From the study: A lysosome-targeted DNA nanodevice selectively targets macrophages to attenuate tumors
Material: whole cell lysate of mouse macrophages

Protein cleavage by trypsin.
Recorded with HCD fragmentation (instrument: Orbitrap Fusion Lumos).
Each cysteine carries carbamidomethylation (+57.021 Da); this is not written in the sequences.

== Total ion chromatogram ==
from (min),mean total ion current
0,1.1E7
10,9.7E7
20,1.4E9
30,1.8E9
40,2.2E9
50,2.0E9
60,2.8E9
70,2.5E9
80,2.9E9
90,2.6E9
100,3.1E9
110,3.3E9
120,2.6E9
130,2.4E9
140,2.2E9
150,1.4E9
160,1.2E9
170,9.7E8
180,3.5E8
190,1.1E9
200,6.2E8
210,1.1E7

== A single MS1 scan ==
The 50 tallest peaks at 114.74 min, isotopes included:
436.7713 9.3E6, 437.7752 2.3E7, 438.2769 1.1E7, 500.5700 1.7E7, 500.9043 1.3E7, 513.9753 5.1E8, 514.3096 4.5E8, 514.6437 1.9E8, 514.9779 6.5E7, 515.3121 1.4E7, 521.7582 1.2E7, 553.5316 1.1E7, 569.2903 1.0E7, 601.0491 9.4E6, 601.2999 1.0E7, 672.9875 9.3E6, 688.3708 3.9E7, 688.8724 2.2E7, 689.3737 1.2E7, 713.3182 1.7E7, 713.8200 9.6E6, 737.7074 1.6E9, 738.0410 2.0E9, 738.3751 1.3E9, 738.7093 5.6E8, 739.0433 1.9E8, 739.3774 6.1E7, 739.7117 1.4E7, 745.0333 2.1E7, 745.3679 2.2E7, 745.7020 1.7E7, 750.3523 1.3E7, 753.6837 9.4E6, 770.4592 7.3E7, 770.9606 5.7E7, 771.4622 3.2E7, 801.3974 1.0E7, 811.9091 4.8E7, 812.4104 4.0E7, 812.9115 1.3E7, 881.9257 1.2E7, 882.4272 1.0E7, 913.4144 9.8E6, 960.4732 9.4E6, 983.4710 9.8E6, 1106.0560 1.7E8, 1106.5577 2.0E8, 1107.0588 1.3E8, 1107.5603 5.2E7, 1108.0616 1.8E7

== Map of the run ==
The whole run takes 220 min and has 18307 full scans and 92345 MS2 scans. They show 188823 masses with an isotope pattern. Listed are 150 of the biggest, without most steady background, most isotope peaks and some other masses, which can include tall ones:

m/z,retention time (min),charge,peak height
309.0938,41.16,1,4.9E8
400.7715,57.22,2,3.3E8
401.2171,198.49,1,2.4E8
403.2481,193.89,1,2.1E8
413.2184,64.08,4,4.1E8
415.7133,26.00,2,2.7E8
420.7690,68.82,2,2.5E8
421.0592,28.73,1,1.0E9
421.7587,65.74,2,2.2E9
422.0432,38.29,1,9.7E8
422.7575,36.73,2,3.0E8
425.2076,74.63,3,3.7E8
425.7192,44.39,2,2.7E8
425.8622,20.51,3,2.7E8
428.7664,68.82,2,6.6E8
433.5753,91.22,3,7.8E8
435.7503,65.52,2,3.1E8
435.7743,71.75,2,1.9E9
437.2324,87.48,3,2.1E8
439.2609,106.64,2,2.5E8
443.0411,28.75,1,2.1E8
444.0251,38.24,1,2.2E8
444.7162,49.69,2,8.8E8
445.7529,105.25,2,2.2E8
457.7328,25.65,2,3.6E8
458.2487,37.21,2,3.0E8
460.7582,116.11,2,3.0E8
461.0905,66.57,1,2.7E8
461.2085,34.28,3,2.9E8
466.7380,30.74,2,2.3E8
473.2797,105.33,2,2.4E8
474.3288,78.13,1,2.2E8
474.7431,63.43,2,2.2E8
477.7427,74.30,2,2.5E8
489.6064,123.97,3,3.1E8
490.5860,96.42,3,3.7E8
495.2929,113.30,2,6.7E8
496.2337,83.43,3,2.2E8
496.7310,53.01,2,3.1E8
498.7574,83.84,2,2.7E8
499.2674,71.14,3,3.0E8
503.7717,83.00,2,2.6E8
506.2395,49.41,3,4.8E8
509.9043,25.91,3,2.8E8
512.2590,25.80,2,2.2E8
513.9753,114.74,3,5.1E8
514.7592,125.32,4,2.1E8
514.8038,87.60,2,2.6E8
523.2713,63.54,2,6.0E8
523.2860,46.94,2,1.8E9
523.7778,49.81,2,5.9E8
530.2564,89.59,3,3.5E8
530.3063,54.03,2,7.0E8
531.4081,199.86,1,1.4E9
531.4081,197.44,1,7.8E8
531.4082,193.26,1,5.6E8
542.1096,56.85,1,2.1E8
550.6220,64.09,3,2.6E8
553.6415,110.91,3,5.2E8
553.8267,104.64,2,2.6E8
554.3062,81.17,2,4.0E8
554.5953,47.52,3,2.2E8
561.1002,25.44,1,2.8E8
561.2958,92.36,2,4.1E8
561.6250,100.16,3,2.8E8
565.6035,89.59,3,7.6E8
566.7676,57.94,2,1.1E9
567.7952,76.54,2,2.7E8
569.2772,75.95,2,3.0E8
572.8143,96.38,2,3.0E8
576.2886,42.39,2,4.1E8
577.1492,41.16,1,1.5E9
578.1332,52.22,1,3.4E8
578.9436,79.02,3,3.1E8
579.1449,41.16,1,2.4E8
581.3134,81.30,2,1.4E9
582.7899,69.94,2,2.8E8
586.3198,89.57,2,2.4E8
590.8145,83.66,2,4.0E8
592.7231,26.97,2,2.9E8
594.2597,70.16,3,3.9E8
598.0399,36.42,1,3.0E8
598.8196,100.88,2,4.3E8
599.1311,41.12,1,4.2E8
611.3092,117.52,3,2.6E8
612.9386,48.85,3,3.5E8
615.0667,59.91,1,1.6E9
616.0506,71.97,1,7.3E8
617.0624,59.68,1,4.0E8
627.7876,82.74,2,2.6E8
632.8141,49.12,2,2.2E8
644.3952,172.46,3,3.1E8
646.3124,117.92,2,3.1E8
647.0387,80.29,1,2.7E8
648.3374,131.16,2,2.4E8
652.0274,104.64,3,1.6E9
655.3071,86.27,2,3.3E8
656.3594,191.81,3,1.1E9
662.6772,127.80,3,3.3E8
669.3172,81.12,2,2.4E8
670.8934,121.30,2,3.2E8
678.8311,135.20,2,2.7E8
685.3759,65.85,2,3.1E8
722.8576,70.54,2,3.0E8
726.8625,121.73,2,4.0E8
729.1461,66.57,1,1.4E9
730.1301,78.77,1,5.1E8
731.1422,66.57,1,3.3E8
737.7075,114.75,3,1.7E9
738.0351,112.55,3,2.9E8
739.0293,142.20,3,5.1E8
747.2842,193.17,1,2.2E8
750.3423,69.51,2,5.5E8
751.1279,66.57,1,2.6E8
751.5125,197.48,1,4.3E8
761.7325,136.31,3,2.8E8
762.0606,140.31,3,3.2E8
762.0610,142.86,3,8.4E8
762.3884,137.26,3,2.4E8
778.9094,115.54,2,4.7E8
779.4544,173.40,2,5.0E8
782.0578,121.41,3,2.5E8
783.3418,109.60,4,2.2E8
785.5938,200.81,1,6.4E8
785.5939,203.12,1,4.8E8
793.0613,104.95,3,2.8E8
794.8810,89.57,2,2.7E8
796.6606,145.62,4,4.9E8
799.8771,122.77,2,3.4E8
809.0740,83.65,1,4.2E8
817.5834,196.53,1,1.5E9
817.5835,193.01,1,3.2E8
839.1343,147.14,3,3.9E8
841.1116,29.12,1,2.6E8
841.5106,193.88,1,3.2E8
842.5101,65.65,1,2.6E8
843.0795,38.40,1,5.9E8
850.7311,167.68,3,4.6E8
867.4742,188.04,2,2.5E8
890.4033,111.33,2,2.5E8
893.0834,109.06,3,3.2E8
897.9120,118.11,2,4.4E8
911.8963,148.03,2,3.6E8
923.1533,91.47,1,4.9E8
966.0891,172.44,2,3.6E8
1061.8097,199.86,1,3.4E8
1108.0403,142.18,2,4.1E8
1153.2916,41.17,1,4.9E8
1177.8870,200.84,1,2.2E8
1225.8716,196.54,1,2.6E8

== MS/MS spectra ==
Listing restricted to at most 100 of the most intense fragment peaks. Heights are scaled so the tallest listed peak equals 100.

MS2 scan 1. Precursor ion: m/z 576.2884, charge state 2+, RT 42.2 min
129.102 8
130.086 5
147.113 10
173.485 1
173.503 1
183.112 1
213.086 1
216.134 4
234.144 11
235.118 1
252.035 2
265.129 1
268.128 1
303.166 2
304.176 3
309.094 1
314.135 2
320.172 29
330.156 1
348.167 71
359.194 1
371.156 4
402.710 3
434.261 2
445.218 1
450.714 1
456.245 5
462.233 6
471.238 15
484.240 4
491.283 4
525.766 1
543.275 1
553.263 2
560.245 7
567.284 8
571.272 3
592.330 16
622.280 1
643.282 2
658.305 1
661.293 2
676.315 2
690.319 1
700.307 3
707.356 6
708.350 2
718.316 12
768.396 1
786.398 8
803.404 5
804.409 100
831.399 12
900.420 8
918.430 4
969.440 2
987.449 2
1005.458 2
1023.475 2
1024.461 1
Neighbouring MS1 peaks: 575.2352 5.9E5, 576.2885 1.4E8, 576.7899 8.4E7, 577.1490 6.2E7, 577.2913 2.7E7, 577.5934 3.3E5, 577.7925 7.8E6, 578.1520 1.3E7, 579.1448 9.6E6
Top candidate: (-17.03)-QVHPDTGISSK (99%)
Source protein: Histone H2B type 1-C/E/G (H2bc4, Q6ZWY9) (or a close relative)
Explained peaks: y1 147.113 | y2 234.144 | y4 434.261 | y5 491.283 | y6 592.330 | y7 707.356 | y8 804.409 | y8++ 402.710 | y9++ 471.238 | b3 348.167 | b4 445.218 | b5 560.245 | b6 661.293 | b7 718.316 | b8 831.399 | b9 918.430 | b10 1005.458 | y1-H2O 129.102 | y1-NH3 130.086 | y2-H2O 216.134 | y3-H2O 303.166 | y8-H2O 786.398 | y9-H2O++ 462.233 | b3-H2O 330.156 | b6-H2O 643.282 | b7-H2O 700.307 | b9-H2O 900.420 | b9-H2O++ 450.714 | b10-H2O 987.449 | a2 183.112 | a3 320.172 | a7 690.319 | a8 803.404 | parent-H2O++ 567.284 | int PD 213.086 | int HP 235.118 | int PDT 314.135 | int TGIS 359.194 | int PDTG 371.156 | int PDTGI 484.240 | int PDTGIS 571.272

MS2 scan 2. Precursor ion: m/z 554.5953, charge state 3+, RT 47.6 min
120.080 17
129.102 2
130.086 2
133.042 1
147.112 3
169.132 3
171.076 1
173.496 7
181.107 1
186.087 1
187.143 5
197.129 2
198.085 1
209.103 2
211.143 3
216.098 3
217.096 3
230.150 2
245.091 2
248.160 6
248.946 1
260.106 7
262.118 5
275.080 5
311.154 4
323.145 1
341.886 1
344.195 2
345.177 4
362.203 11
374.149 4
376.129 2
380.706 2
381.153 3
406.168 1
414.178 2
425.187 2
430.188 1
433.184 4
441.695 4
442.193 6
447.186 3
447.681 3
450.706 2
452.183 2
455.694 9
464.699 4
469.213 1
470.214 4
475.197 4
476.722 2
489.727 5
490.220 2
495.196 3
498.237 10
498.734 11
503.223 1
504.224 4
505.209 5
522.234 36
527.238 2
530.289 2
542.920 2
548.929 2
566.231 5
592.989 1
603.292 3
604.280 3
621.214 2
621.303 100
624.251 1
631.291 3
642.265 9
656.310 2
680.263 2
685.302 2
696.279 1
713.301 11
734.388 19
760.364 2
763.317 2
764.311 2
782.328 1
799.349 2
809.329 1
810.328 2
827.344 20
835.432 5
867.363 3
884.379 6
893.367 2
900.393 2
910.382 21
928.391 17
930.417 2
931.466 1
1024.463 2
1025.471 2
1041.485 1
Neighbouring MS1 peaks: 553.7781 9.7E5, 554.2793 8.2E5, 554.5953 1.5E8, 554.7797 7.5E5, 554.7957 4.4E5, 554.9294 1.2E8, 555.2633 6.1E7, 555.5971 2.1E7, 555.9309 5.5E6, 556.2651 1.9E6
Top candidate: FNAHGDANTIVCNTK (99%)
Source protein: Galectin-1 (Lgals1, P16045)
Explained peaks: y1 147.112 | y2 248.160 | y3 362.203 | y4 522.234 | y5 621.303 | y5++ 311.154 | y6 734.388 | y7 835.432 | b2 262.118 | b4 470.214 | b5 527.238 | b6 642.265 | b7 713.301 | b8 827.344 | b8++ 414.178 | b9 928.391 | b9++ 464.699 | b10 1041.485 | y1-H2O 129.102 | y1-NH3 130.086 | y2-H2O 230.150 | y3-H2O 344.195 | y3-NH3 345.177 | y4-H2O 504.224 | y4-NH3 505.209 | y5-H2O 603.292 | y5-NH3 604.280 | y8-H2O 931.466 | y12-H2O++ 656.310 | b2-NH3 245.091 | b6-H2O 624.251 | b7-NH3 696.279 | b8-H2O 809.329 | b9-H2O 910.382 | b9-H2O++ 455.694 | a7 685.302 | a8 799.349 | a9 900.393 | int AH-CO 181.107 | int NA 186.087 | int NT-H2O 198.085 | int AH 209.103 | int NT 216.098 | int VC 260.106 | int CN 275.080 | int NAH 323.145 | int VCN 374.149 | int CNT 376.129 | int AHGD 381.153 | int VCNT 475.197 | F immonium 120.080 | C(cam) immonium 133.042

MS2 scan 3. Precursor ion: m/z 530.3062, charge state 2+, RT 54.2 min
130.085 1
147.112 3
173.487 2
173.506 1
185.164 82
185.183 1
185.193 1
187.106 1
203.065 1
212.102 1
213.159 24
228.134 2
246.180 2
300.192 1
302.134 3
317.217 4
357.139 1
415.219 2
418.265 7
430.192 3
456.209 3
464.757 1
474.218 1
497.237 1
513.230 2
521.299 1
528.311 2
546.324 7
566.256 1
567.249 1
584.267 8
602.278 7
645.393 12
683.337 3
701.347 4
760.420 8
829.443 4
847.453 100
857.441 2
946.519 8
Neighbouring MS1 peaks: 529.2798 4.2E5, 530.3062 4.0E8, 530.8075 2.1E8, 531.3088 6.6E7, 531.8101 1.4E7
Top candidate: LVSDVQTAVK (99%)
Source protein: Prosaposin (Psap, Q61207)
Explained peaks: y1 147.112 | y2 246.180 | y3 317.217 | y4 418.265 | y5 546.324 | y6 645.393 | y7 760.420 | y8 847.453 | y9 946.519 | b2 213.159 | b3 300.192 | b4 415.219 | y1-NH3 130.085 | y5-H2O 528.311 | y8-H2O 829.443 | y9-H2O++ 464.757 | a2 185.164 | parent-H2O++ 521.299 | int VS 187.106 | int SD 203.065 | int VQ 228.134 | int VSD 302.134 | int SDVQ 430.192

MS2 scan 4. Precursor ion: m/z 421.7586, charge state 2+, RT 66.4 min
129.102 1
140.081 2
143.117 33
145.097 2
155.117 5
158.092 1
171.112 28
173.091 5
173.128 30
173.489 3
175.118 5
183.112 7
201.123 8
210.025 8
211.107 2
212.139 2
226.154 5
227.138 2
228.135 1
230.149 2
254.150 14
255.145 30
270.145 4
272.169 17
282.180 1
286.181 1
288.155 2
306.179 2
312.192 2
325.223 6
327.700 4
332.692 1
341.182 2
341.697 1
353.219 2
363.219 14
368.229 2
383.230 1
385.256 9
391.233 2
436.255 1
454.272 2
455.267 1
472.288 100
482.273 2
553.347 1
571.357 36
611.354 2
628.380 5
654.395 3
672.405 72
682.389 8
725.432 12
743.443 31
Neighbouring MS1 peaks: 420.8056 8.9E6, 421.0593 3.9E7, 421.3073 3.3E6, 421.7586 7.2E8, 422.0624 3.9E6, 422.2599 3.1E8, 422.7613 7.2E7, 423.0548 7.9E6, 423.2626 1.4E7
Top candidate: VATVSLPR (99%)
Source protein: Trypsin (P00761, Sus scrofa), a common contaminant
Explained peaks: y1 175.118 | y2 272.169 | y3 385.256 | y4 472.288 | y5 571.357 | y5++ 286.181 | y6 672.405 | y7 743.443 | b2 171.112 | y1-NH3 158.092 | y2-NH3 255.145 | y3-NH3 368.229 | y4-H2O 454.272 | y4-NH3++ 228.135 | y5-H2O 553.347 | y6-H2O 654.395 | y6-H2O++ 327.700 | y7-H2O 725.432 | y7-H2O++ 363.219 | b3-H2O 254.150 | b4-H2O 353.219 | a2 143.117 | int AT-CO 145.097 | int AT 173.091 | int TV-CO 173.128 | int TV-H2O 183.112 | int TV 201.123 | int TVS-H2O 270.145 | int TVS 288.155

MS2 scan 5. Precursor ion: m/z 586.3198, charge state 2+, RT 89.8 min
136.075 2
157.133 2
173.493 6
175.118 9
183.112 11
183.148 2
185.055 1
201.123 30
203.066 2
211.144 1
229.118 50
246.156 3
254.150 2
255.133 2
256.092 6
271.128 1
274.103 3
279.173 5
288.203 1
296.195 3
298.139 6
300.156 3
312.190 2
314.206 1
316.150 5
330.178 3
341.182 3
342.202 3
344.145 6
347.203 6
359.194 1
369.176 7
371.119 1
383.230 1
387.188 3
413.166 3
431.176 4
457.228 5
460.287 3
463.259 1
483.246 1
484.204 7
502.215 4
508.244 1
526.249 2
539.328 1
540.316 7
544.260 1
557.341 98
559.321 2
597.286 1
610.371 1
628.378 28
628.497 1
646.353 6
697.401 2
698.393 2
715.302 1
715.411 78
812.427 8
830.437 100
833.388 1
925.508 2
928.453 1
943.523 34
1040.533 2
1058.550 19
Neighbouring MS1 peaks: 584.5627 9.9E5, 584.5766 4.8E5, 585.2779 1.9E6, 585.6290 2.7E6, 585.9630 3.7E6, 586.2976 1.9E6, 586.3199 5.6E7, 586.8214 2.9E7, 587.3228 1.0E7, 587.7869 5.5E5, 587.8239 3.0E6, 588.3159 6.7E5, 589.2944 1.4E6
Top candidate: LDIDSAPITAR (99%)
Source protein: Pyruvate kinase PKM (Pkm, P52480)
Explained peaks: y1 175.118 | y2 246.156 | y3 347.203 | y4 460.287 | y5 557.341 | y5++ 279.173 | y6 628.378 | y7 715.411 | y8 830.437 | y9 943.523 | y10 1058.550 | b2 229.118 | b3 342.202 | b4 457.228 | b5 544.260 | y3-NH3 330.178 | y5-H2O 539.328 | y5-NH3 540.316 | y6-H2O 610.371 | y7-H2O 697.401 | y8-H2O 812.427 | y9-H2O 925.508 | y9-H2O++ 463.259 | y10-H2O 1040.533 | b5-H2O 526.249 | b6-H2O 597.286 | a2 201.123 | a3 314.206 | int PI-CO 183.148 | int DS-H2O 185.055 | int DS 203.066 | int PI 211.144 | int DSA-H2O 256.092 | int DSA 274.103 | int IDS-H2O 298.139 | int PIT 312.190 | int IDS 316.150 | int DID 344.145 | int APIT 383.230 | int IDSA 387.188 | int DIDS 431.176

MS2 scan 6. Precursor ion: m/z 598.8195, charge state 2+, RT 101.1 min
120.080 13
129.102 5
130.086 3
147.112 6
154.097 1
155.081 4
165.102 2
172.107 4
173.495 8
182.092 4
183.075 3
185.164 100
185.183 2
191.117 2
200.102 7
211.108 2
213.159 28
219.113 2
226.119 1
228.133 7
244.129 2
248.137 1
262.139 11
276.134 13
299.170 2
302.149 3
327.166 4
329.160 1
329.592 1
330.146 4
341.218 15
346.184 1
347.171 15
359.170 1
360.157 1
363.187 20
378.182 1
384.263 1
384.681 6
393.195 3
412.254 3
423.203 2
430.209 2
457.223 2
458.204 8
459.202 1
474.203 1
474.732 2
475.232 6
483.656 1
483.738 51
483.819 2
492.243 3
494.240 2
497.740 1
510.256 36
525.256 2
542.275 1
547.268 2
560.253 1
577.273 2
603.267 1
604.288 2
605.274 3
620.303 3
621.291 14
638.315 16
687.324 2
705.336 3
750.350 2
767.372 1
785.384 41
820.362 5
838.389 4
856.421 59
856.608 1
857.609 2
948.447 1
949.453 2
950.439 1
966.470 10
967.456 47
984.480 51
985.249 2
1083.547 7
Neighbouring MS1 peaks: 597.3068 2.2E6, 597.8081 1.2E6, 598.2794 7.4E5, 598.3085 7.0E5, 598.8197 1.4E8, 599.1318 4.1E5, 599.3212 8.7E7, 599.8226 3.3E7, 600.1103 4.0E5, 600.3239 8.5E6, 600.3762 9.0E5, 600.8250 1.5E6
Top candidate: LVQAFQFTDK (99%)
Source protein: Peroxiredoxin-1 (Prdx1, P35700)
Explained peaks: y1 147.112 | y2 262.139 | y3 363.187 | y4 510.256 | y5 638.315 | y6 785.384 | y6++ 393.195 | y7 856.421 | y8 984.480 | y9 1083.547 | y9++ 542.275 | b2 213.159 | b3 341.218 | b4 412.254 | y1-H2O 129.102 | y1-NH3 130.086 | y2-H2O 244.129 | y4-H2O 492.243 | y5-H2O 620.303 | y5-NH3 621.291 | y6-H2O 767.372 | y6-NH3++ 384.681 | y8-H2O 966.470 | y8-NH3 967.456 | y8-H2O++ 483.738 | a2 185.164 | a4 384.263 | int QA-CO 172.107 | int AF-CO 191.117 | int QA 200.102 | int AF 219.113 | int VQ 228.133 | int FQ-CO 248.137 | int FQ 276.134 | int VQA 299.170 | int QAF 347.171 | int FQF 423.203 | int QAFQ 475.232 | int AFQF 494.240 | F immonium 120.080

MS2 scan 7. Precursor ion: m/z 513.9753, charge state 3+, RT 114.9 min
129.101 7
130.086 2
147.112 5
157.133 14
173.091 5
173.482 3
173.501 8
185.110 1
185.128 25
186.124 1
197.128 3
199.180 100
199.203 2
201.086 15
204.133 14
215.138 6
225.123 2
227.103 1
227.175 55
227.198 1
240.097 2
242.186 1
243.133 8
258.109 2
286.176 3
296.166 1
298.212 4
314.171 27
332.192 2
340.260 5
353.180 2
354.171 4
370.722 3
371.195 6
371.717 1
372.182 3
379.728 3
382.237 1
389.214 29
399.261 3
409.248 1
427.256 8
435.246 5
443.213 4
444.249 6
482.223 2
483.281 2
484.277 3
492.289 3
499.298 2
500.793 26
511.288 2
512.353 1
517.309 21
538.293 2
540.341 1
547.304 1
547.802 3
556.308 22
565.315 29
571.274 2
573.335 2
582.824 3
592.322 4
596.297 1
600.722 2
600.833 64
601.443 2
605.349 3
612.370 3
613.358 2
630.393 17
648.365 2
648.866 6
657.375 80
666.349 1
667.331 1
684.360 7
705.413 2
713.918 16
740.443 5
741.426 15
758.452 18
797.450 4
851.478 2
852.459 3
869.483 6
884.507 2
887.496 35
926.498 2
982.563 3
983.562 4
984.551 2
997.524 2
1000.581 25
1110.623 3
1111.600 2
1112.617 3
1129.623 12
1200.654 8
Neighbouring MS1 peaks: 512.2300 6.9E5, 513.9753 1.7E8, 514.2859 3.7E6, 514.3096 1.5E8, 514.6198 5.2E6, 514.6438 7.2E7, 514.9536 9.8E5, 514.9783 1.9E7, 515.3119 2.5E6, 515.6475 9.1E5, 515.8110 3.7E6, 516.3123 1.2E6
Top candidate: ILLAELEQLKGQGK (99%)
Source protein: Vimentin (Vim, P20152)
Explained peaks: y1 147.112 | y2 204.133 | y3 332.192 | y4 389.214 | y5 517.309 | y6 630.393 | y7 758.452 | y7++ 379.728 | y8 887.496 | y8++ 444.249 | y9 1000.581 | y9++ 500.793 | y10 1129.623 | y10++ 565.315 | y11 1200.654 | y11++ 600.833 | y12++ 657.375 | y13++ 713.918 | b2 227.175 | b3 340.260 | b5 540.341 | y1-H2O 129.101 | y1-NH3 130.086 | y2-H2O 186.124 | y7-NH3 741.426 | y8-H2O 869.483 | y8-H2O++ 435.246 | y9-H2O 982.563 | y9-NH3 983.562 | y10-H2O 1111.600 | y10-H2O++ 556.308 | y11-NH3++ 592.322 | y12-H2O++ 648.365 | y12-NH3++ 648.866 | a2 199.180 | int LA-CO 157.133 | int AE-CO 173.091 | int LA 185.128 | int AE 201.086 | int EL-CO 215.138 | int EL-H2O 225.123 | int EQ-H2O 240.097 | int LK 242.186 | int EL 243.133 | int EQ 258.109 | int LLA 298.212 | int LAE 314.171 | int LEQ-H2O 353.180 | int LEQ 371.195 | int LLAE 427.256 | int AELE 443.213 | int LEQL 484.277

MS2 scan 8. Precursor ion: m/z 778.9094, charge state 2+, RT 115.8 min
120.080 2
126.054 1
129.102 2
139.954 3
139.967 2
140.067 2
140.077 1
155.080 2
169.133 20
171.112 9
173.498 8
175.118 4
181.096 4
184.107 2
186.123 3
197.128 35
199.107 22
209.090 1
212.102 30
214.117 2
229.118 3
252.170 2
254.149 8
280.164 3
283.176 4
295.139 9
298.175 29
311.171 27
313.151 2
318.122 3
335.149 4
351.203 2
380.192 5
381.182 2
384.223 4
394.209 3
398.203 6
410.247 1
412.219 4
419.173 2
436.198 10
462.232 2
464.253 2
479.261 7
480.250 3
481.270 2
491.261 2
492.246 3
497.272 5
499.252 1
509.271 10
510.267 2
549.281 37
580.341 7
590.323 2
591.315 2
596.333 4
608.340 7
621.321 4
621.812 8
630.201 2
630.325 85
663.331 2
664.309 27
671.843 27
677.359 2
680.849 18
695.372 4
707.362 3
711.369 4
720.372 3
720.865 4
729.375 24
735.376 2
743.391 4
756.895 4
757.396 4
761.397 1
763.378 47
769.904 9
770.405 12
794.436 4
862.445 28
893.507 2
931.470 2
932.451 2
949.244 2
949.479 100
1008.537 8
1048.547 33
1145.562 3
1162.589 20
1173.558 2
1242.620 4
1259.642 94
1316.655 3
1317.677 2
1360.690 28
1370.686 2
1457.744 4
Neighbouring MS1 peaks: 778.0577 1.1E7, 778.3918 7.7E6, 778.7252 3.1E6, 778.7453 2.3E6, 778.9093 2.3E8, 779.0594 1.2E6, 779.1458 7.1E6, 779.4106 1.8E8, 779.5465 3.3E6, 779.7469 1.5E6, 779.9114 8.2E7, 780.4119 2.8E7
Top candidate: VPTPNVSVVDLTCR (99%)
Source protein: Glyceraldehyde-3-phosphate dehydrogenase (Gapdh, P16858) (or a close relative)
Explained peaks: y1 175.118 | y2 335.149 | y3 436.198 | y4 549.281 | y5 664.309 | y6 763.378 | y7 862.445 | y8 949.479 | y9 1048.547 | y10 1162.589 | y11 1259.642 | y11++ 630.325 | y12 1360.690 | y12++ 680.849 | y13 1457.744 | y13++ 729.375 | b2 197.128 | b3 298.175 | b5 509.271 | b6 608.340 | b7 695.372 | b8 794.436 | b9 893.507 | b10 1008.537 | y2-NH3 318.122 | y3-NH3 419.173 | y8-H2O 931.470 | y8-NH3 932.451 | y10-NH3 1145.562 | y11-NH3 1242.620 | y11-H2O++ 621.321 | y11-NH3++ 621.812 | y12-H2O++ 671.843 | y13-H2O++ 720.372 | y13-NH3++ 720.865 | b3-H2O 280.164 | b5-H2O 491.261 | b5-NH3 492.246 | b6-NH3 591.315 | b7-H2O 677.359 | a2 169.133 | parent-H2O++ 769.904 | int PT-CO 171.112 | int PT-H2O 181.096 | int PN-CO 184.107 | int NV-CO 186.123 | int PT 199.107 | int PN 212.102 | int NV 214.117 | int DL 229.118 | int TPN-H2O 295.139 | int PNV 311.171 | int TPN 313.151 | int PNVS 398.203 | int TPNV 412.219 | int PNVSV 497.272 | parent-H2O++ isotope 770.405

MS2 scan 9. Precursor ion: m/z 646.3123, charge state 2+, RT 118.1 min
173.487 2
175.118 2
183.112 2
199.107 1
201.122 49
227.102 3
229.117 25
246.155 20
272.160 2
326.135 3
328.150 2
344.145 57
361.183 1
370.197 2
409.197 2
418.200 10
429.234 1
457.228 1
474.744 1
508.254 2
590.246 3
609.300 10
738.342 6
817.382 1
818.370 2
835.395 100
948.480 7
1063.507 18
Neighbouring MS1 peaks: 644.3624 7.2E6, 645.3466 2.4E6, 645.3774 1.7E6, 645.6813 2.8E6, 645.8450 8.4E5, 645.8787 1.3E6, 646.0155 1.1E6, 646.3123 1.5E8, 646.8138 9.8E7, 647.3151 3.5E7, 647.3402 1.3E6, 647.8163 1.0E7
Top candidate: DIDLPETFDAR (99%)
Source protein: Cathepsin B (Ctsb, P10605)
Explained peaks: y1 175.118 | y2 246.155 | y3 361.183 | y4 508.254 | y5 609.300 | y6 738.342 | y7 835.395 | y7++ 418.200 | y8 948.480 | y8++ 474.744 | y9 1063.507 | b2 229.117 | b3 344.145 | b4 457.228 | y7-H2O 817.382 | y7-NH3 818.370 | y7-H2O++ 409.197 | b3-H2O 326.135 | a2 201.122 | a4 429.234 | int PE-CO 199.107 | int PE 227.102 | int PET 328.150 | int PETFD 590.246

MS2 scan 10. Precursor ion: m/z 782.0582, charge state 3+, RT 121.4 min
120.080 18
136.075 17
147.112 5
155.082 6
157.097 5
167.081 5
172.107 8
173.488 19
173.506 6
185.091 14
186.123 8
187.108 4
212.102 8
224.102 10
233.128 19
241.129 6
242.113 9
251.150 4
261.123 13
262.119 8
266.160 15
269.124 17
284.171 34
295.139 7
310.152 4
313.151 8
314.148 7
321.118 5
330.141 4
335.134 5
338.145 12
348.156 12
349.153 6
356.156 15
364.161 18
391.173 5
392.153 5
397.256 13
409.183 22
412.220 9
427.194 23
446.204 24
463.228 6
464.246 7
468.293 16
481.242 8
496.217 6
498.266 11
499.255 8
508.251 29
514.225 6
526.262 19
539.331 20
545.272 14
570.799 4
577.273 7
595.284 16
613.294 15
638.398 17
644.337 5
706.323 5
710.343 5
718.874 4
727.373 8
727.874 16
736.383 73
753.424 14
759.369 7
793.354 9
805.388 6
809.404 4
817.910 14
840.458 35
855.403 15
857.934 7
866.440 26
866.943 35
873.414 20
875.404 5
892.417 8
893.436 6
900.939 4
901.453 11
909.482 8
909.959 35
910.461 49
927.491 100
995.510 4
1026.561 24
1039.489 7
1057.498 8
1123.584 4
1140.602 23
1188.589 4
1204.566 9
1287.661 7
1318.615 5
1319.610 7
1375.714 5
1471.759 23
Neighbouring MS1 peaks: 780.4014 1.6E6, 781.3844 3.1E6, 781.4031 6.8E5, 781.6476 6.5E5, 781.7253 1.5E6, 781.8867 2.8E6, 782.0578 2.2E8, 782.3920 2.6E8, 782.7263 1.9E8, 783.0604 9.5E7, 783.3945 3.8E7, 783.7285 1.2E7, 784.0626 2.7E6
Top candidate: GGPGSAVSPYPSFNVSSDVAALHK (99%)
Source protein: Annexin A1 (Anxa1, P10107)
Explained peaks: y1 147.112 | y2 284.171 | y3 397.256 | y4 468.293 | y5 539.331 | y6 638.398 | y7 753.424 | y8 840.458 | y9 927.491 | y9++ 464.246 | y10 1026.561 | y11 1140.602 | y11++ 570.799 | y12 1287.661 | y12++ 644.337 | y14 1471.759 | y14++ 736.383 | y15++ 817.910 | y16++ 866.440 | y17++ 909.959 | b3 212.102 | b4 269.124 | b5 356.156 | b6 427.194 | b7 526.262 | b8 613.294 | b9 710.343 | b10 873.414 | b12 1057.498 | b13 1204.566 | b14 1318.615 | y2-H2O 266.160 | y8-NH3++ 412.220 | y9-H2O 909.482 | y9-NH3 910.461 | y11-NH3 1123.584 | y14-H2O++ 727.373 | y14-NH3++ 727.874 | y15-NH3++ 809.404 | y16-NH3++ 857.934 | y17-H2O++ 900.939 | y17-NH3++ 901.453 | b5-H2O 338.145 | b6-H2O 409.183 | b7-H2O 508.251 | b8-H2O 595.284 | b10-H2O 855.403 | b12-H2O 1039.489 | a4 241.129 | a7 498.266 | int GP 155.082 | int SP-CO 157.097 | int SP-H2O 167.081 | int SP 185.091 | int VS 187.108 | int PGS-H2O 224.102 | int PY-CO 233.128 | int PGS 242.113 | int LH 251.150 | int PY 261.123 | int FN 262.119 | int PGSA 313.151 | int SPY 348.156 | int SFN 349.153 | int PSFN 446.204 | int PGSAVS 499.255 | int PSFNV 545.272 | int PYPSFN 706.323 | F immonium 120.080 | Y immonium 136.075 | y16++ isotope 866.943 | b14 isotope 1319.610

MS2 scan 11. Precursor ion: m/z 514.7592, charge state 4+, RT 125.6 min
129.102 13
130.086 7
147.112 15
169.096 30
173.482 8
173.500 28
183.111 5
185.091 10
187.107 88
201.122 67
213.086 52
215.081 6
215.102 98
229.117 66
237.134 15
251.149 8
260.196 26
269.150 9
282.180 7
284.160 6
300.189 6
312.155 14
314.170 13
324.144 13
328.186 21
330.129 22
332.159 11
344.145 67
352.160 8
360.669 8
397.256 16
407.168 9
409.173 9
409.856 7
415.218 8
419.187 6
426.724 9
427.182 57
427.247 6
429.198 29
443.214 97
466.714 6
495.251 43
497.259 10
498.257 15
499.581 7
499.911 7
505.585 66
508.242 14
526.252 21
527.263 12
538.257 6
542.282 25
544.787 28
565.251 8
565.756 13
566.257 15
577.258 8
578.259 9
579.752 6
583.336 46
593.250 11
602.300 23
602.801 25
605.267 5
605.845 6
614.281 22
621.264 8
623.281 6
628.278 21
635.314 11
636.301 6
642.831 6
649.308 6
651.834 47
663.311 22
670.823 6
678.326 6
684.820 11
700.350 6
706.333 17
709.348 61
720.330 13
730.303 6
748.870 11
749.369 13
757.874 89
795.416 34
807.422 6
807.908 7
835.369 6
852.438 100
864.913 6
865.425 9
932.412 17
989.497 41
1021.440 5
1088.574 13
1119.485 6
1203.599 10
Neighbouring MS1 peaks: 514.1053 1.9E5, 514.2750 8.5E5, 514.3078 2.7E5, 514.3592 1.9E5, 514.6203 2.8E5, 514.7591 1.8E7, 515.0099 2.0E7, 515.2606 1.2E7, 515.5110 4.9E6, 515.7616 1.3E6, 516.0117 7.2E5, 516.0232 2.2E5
Top candidate: VDIDVPDVDVHGPDWHLK (99%)
Source protein: AHNAK nucleoprotein (Ahnak, E9Q616)
Explained peaks: y1 147.112 | y2 260.196 | y3 397.256 | y4 583.336 | y6 795.416 | y7 852.438 | y7++ 426.724 | y8 989.497 | y8++ 495.251 | y9 1088.574 | y9++ 544.787 | y10 1203.599 | y10++ 602.300 | y11++ 651.834 | y12++ 709.348 | y13++ 757.874 | y13+++ 505.585 | y15++ 864.913 | b2 215.102 | b3 328.186 | b4 443.214 | b5 542.282 | b11++ 602.801 | y1-H2O 129.102 | y1-NH3 130.086 | y11-H2O++ 642.831 | y12-H2O++ 700.350 | y13-H2O++ 748.870 | b13-H2O++ 670.823 | a2 187.107 | a3 300.189 | a4 415.218 | int PD-CO 185.091 | int DI-CO 201.122 | int PD 213.086 | int DI 229.117 | int VH 237.134 | int HL 251.149 | int DVP 312.155 | int VDV 314.170 | int WH 324.144 | int DVD 330.129 | int DID 344.145 | int DVH 352.160 | int HGPD 407.168 | int DVPD 427.182 | int DVDV 429.198 | int PDVDV 526.252 | int PDWHL 649.308 | int PDVDVH 663.311 | y13-H2O++ isotope 749.369

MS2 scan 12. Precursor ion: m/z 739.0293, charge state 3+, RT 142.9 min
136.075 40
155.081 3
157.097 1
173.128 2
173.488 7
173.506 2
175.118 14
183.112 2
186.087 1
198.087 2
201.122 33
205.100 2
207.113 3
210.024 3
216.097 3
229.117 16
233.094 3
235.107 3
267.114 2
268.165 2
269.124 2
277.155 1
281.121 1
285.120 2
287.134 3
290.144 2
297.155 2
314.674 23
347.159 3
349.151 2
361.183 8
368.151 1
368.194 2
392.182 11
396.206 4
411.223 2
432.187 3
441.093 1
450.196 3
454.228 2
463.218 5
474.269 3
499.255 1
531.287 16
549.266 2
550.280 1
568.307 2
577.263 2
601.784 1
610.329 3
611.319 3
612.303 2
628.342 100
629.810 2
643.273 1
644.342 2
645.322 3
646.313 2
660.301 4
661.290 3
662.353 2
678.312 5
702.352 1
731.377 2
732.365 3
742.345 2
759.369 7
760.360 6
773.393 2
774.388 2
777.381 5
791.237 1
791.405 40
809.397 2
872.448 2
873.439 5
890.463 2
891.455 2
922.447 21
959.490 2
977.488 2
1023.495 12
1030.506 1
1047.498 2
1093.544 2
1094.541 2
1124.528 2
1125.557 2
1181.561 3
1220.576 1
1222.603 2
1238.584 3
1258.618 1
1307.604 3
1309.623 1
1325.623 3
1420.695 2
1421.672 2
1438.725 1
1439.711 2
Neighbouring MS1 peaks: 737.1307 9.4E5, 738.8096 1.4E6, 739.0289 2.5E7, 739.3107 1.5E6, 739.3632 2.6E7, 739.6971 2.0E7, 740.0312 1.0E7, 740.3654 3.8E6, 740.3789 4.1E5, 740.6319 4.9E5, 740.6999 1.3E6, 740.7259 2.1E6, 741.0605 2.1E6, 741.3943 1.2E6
Top candidate: DLYANTVLSGGTTMYPGIADR (50%); DLYANTVLSGGTTMYPGLADR (50%)
Mass alone cannot separate the I and L versions.
Source protein: Actin, cytoplasmic 2 (Actg1, P63260) (or a close relative)
Explained peaks (best match): y1 175.118 | y2 290.144 | y3 361.183 | y4 474.269 | y5 531.287 | y6 628.342 | y6++ 314.674 | y7 791.405 | y7++ 396.206 | y8 922.447 | y9 1023.495 | y10 1124.528 | y11 1181.561 | y12 1238.584 | y13 1325.623 | b2 229.117 | b3 392.182 | b4 463.218 | b5 577.263 | b6 678.312 | b7 777.381 | b8 890.463 | b9 977.488 | y6-H2O 610.329 | y6-NH3 611.319 | y7-H2O 773.393 | y7-NH3 774.388 | y12-H2O 1220.576 | y13-H2O 1307.604 | y14-H2O 1420.695 | y14-NH3 1421.672 | b6-H2O 660.301 | b6-NH3 661.290 | b7-H2O 759.369 | b7-NH3 760.360 | b8-H2O 872.448 | b8-NH3 873.439 | b9-H2O 959.490 | a2 201.122 | a5 549.266 | int PG 155.081 | int AN 186.087 | int NT-H2O 198.087 | int TM-CO 205.100 | int YA-CO 207.113 | int NT 216.097 | int TM 233.094 | int YA 235.107 | int PGI 268.165 | int ANT-H2O 269.124 | int LY 277.155 | int ANT 287.134 | int YAN 349.151 | int YANT 450.196 | int PGIAD 454.228 | Y immonium 136.075

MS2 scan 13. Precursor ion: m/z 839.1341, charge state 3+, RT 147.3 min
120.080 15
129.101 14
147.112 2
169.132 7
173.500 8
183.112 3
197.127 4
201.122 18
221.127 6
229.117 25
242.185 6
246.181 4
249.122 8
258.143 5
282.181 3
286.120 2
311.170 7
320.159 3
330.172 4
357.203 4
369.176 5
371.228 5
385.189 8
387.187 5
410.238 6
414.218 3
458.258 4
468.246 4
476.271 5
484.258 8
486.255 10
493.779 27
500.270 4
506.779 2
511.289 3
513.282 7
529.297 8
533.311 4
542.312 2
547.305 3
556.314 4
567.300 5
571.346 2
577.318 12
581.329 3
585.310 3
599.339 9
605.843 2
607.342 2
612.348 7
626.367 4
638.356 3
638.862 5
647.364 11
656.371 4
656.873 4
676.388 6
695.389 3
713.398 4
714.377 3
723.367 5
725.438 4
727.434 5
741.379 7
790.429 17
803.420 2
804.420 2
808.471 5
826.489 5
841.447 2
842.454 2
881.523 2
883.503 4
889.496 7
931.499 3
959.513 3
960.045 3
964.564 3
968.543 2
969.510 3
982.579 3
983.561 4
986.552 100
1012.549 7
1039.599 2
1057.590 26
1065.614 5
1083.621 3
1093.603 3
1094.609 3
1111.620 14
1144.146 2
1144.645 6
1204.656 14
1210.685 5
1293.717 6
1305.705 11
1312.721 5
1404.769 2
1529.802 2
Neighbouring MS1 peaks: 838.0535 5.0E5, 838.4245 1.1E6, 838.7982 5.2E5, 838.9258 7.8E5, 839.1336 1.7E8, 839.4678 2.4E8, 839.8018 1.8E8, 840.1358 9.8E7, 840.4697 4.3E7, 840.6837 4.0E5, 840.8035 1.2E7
Top candidate: VETGVLKPGMVVTFAPVNVTTEVK (99%)
Source protein: Elongation factor 1-alpha 1 (Eef1a1, P10126)
Explained peaks: y1 147.112 | y2 246.181 | y4 476.271 | y5 577.318 | y6 676.388 | y7 790.429 | y8 889.496 | y9 986.552 | y9++ 493.779 | y10 1057.590 | y10++ 529.297 | y11 1204.656 | y12 1305.705 | y13 1404.769 | y22++ 1144.146 | b2 229.117 | b4 387.187 | b5 486.255 | b6 599.339 | b7 727.434 | b10 1012.549 | b10++ 506.779 | b11 1111.620 | b11++ 556.314 | b12 1210.685 | b12++ 605.843 | b13++ 656.371 | y1-H2O 129.101 | y4-H2O 458.258 | y9-H2O 968.543 | b4-H2O 369.176 | b5-H2O 468.246 | b6-H2O 581.329 | b11-H2O++ 547.305 | b13-H2O 1293.717 | b13-H2O++ 647.364 | a2 201.122 | a6 571.346 | a11 1083.621 | int PV-CO 169.132 | int PV 197.127 | int TF-CO 221.127 | int LK 242.185 | int TF 249.122 | int TGV 258.143 | int PGM 286.120 | int PVN 311.170 | int TFA 320.159 | int TGVL 371.228 | int PGMV 385.189 | int PVNV 410.238 | int KPGM 414.218 | int PGMVV 484.258 | int PVNVT 511.289 | int PGMVVT 585.310 | F immonium 120.080 | b13++ isotope 656.873 | y22++ isotope 1144.645

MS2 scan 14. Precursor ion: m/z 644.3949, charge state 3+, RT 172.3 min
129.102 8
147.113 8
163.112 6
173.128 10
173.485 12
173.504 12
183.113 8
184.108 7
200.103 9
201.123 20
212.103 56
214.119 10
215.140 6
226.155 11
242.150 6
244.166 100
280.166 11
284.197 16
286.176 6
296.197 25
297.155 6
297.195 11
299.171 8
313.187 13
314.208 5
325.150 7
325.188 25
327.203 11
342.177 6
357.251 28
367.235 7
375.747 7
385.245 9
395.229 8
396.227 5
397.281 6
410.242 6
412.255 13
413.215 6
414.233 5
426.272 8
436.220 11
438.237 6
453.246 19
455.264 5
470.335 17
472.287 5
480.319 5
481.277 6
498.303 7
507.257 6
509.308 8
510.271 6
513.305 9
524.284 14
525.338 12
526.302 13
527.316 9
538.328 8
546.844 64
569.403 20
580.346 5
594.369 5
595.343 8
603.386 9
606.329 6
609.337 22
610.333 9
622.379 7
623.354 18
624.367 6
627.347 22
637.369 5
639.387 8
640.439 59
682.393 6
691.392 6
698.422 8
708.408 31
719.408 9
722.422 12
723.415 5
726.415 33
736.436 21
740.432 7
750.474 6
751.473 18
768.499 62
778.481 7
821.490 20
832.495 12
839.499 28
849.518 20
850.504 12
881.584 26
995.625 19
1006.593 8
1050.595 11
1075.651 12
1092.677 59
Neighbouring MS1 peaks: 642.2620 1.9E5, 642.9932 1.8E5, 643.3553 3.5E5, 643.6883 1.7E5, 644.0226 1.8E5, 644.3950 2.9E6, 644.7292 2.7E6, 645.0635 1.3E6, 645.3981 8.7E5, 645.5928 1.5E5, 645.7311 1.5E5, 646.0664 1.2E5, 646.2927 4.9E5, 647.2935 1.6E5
Top candidate: VTIAQGGVLPNIQAVLLPK (99%)
Source protein: Histone H2AX (H2ax, P27661) (or a close relative)
Explained peaks: y1 147.113 | y2 244.166 | y3 357.251 | y4 470.335 | y5 569.403 | y6 640.439 | y7 768.499 | y8 881.584 | y9 995.625 | y10 1092.677 | y10++ 546.844 | y11++ 603.386 | b2 201.123 | b3 314.208 | b4 385.245 | b5 513.305 | b7 627.347 | b8 726.415 | b9 839.499 | b11 1050.595 | y1-H2O 129.102 | y2-H2O 226.155 | y7-NH3 751.473 | y10-NH3 1075.651 | y10-NH3++ 538.328 | b2-H2O 183.113 | b3-H2O 296.197 | b4-H2O 367.235 | b7-H2O 609.337 | b8-H2O 708.408 | b9-H2O 821.490 | a2 173.128 | a8 698.422 | int PN-CO 184.108 | int AQ 200.103 | int PN 212.103 | int GGV 214.119 | int TI 215.140 | int IQ 242.150 | int AVL 284.197 | int TIA 286.176 | int QAV 299.171 | int IAQ 313.187 | int LPN 325.188 | int GGVL 327.203 | int QGGV 342.177 | int AVLL 397.281 | int IQAV 412.255 | int TIAQ 414.233 | int PNIQ 453.246 | int PNIQA 524.284 | int PNIQAV 623.354

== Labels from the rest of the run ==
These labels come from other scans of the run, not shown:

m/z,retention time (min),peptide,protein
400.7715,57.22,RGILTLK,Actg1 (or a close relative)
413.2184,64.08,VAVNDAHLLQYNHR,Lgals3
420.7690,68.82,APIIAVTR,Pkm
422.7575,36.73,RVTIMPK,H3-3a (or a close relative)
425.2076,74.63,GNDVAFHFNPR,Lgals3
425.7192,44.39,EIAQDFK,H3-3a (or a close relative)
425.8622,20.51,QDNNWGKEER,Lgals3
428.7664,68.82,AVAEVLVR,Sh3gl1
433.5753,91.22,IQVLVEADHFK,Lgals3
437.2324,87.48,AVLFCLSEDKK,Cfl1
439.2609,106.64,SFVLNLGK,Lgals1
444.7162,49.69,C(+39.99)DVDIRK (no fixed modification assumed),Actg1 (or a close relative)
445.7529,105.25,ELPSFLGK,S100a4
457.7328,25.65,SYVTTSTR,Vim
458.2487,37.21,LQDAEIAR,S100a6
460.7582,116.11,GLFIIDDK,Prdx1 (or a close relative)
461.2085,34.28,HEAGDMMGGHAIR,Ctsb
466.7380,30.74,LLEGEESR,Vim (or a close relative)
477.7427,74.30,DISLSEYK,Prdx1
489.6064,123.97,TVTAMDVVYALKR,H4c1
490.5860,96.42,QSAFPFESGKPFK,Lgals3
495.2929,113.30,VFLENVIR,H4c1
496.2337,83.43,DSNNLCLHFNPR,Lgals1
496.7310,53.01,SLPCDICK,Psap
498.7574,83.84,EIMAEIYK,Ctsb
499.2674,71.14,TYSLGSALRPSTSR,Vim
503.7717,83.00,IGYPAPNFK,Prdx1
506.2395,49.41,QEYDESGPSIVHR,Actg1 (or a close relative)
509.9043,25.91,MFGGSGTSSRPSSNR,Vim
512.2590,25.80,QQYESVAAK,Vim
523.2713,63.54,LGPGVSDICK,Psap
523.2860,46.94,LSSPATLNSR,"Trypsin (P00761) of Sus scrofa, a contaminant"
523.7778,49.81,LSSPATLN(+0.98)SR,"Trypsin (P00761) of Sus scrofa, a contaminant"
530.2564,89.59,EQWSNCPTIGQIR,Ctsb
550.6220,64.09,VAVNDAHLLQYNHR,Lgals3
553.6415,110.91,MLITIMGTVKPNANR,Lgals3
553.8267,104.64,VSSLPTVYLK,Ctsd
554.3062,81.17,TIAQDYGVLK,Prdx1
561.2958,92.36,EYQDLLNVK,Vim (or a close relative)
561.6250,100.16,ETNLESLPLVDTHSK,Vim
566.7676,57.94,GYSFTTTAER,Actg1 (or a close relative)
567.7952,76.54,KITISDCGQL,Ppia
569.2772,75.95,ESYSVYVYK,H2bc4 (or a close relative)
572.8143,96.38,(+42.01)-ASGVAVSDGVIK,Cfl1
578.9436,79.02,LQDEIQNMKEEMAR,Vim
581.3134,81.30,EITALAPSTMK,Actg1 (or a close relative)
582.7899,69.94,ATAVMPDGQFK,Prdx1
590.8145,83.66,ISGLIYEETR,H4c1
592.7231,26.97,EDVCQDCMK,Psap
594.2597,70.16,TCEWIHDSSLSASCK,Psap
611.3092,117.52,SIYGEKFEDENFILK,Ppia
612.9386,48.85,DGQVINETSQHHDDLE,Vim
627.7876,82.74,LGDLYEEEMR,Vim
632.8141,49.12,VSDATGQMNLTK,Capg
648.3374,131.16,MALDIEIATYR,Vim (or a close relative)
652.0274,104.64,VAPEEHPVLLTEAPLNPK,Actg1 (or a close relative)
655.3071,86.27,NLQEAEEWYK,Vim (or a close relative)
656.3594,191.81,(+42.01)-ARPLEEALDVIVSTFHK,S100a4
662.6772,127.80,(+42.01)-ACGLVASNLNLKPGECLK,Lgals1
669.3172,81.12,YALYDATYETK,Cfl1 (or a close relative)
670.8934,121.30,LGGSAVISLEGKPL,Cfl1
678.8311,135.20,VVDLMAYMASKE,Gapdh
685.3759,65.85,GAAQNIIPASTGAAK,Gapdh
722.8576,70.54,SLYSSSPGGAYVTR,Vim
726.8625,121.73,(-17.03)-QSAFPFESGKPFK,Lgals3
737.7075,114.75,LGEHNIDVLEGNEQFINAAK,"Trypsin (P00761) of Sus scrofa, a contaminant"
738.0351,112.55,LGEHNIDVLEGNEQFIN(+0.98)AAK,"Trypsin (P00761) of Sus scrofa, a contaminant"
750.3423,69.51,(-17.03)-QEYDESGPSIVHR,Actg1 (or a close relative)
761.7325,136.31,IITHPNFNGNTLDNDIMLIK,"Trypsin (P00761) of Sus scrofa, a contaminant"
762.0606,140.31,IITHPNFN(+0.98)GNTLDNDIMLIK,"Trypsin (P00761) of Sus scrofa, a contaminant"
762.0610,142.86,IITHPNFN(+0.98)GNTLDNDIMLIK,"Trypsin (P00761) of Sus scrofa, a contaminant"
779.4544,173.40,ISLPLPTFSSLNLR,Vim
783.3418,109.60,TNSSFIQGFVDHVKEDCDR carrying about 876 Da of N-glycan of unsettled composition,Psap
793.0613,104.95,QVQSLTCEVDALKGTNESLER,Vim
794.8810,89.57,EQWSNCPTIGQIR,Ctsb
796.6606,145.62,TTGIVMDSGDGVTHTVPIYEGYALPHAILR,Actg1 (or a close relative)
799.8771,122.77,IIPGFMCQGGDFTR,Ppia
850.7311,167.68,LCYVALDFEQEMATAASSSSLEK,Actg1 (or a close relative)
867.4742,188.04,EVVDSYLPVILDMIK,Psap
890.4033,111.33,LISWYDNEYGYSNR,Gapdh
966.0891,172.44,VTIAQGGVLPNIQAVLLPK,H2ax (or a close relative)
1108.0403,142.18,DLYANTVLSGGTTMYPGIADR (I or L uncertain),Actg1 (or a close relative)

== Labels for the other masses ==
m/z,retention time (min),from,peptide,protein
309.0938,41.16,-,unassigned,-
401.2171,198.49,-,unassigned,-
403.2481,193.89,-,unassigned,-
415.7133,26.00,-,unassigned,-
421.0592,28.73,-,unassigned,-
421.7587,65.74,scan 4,VATVSLPR,"Trypsin (P00761) of Sus scrofa, a contaminant"
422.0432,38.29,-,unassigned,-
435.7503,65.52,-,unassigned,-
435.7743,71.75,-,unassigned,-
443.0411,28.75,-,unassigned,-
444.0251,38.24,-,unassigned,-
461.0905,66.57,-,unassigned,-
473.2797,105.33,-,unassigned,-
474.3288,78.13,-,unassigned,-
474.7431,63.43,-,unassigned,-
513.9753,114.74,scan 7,ILLAELEQLKGQGK,Vim
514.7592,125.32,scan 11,VDIDVPDVDVHGPDWHLK,Ahnak
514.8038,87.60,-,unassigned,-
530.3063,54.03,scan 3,LVSDVQTAVK,Psap
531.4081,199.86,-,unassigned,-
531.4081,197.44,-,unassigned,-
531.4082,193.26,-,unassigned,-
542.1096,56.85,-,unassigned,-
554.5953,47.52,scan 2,FNAHGDANTIVCNTK,Lgals1
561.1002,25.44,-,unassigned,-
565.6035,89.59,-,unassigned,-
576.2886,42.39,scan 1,(-17.03)-QVHPDTGISSK,H2bc4 (or a close relative)
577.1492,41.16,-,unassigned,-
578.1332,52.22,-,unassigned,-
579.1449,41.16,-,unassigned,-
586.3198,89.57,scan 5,LDIDSAPITAR,Pkm
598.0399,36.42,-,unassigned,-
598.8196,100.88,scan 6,LVQAFQFTDK,Prdx1
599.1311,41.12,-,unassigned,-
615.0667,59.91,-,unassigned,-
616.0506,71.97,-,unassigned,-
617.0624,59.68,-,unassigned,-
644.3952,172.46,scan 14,VTIAQGGVLPNIQAVLLPK,H2ax (or a close relative)
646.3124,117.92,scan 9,DIDLPETFDAR,Ctsb
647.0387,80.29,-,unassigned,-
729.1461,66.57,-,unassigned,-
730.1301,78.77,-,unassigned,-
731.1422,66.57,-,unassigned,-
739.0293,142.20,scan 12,DLYANTVLSGGTTMYPGIADR (I or L uncertain),Actg1 (or a close relative)
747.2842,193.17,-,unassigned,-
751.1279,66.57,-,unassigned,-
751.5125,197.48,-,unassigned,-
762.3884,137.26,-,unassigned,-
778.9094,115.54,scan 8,VPTPNVSVVDLTCR,Gapdh (or a close relative)
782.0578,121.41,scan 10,GGPGSAVSPYPSFNVSSDVAALHK,Anxa1
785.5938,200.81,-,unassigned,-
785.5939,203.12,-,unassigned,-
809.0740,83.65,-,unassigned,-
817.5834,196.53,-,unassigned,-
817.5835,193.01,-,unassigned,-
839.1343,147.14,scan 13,VETGVLKPGMVVTFAPVNVTTEVK,Eef1a1
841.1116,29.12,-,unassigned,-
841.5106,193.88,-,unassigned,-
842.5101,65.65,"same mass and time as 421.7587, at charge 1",VATVSLPR,"Trypsin (P00761) of Sus scrofa, a contaminant"
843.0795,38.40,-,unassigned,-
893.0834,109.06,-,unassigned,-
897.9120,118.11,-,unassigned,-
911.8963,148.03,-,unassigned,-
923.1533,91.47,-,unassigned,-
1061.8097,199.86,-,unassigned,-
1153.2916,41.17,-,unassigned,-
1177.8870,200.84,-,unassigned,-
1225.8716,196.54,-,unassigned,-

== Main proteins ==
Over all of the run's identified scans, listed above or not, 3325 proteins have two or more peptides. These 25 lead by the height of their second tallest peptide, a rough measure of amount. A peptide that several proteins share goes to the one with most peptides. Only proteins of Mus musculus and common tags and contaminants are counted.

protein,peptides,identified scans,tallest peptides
"Trypsin (P00761, Sus scrofa), a common contaminant",28,165,2.2E9 1.8E9 1.7E9
"Actin, cytoplasmic 2 (Actg1, P63260)",111,682,1.6E9 1.6E9 1.4E9
"Prosaposin (Psap, Q61207)",60,288,7.0E8 6.0E8 3.9E8
"Histone H4 (H4c1, P62806)",31,91,6.7E8 5.3E8 4.0E8
"Galectin-3 (Lgals3, P16110)",26,255,7.8E8 5.2E8 4.1E8
"Vimentin (Vim, P20152)",101,417,5.1E8 5.0E8 4.1E8
"Histone H2B type 1-C/E/G (H2bc4, Q6ZWY9) (or a close relative)",14,74,1.1E9 4.1E8 3.3E8
"Peroxiredoxin-1 (Prdx1, P35700)",27,109,4.3E8 4.0E8 3.4E8
"Elongation factor 1-alpha 1 (Eef1a1, P10126)",51,209,4.9E8 3.9E8 2.0E8
"Histone H2AX (H2ax, P27661) (or a close relative)",20,45,5.5E8 3.6E8 1.5E8
"Peptidyl-prolyl cis-trans isomerase A (Ppia, P17742)",21,124,4.4E8 3.4E8 2.7E8
"Glyceraldehyde-3-phosphate dehydrogenase (Gapdh, P16858)",51,293,4.7E8 3.1E8 2.7E8
"Cathepsin B (Ctsb, P10605)",47,188,3.5E8 3.1E8 2.9E8
"Cofilin-1 (Cfl1, P18760)",28,70,3.2E8 3.0E8 2.4E8
"Histone H3.3 (H3-3a, P84244) (or a close relative)",11,27,4.1E8 3.0E8 2.7E8
"Galectin-1 (Lgals1, P16045)",19,90,3.3E8 2.5E8 2.2E8
"Pyruvate kinase PKM (Pkm, P52480)",66,255,2.5E8 2.4E8 2.2E8
"Annexin A1 (Anxa1, P10107)",55,184,2.5E8 2.2E8 1.9E8
"Protein S100-A4 (S100a4, P07091)",15,26,1.1E9 2.2E8 1.8E8
"Fructose-bisphosphate aldolase A (Aldoa, P05064)",52,180,2.0E8 1.9E8 1.8E8
"Macrophage-capping protein (Capg, Q99LB4)",22,97,2.2E8 1.8E8 1.7E8
"Alpha-enolase (Eno1, P17182)",49,206,1.9E8 1.7E8 1.6E8
"Heat shock cognate 71 kDa protein (Hspa8, P63017)",62,196,2.2E8 1.7E8 1.5E8
"L-lactate dehydrogenase A chain (Ldha, P06151)",33,95,1.8E8 1.7E8 1.6E8
"AHNAK nucleoprotein (Ahnak, E9Q616)",358,601,2.1E8 1.6E8 1.6E8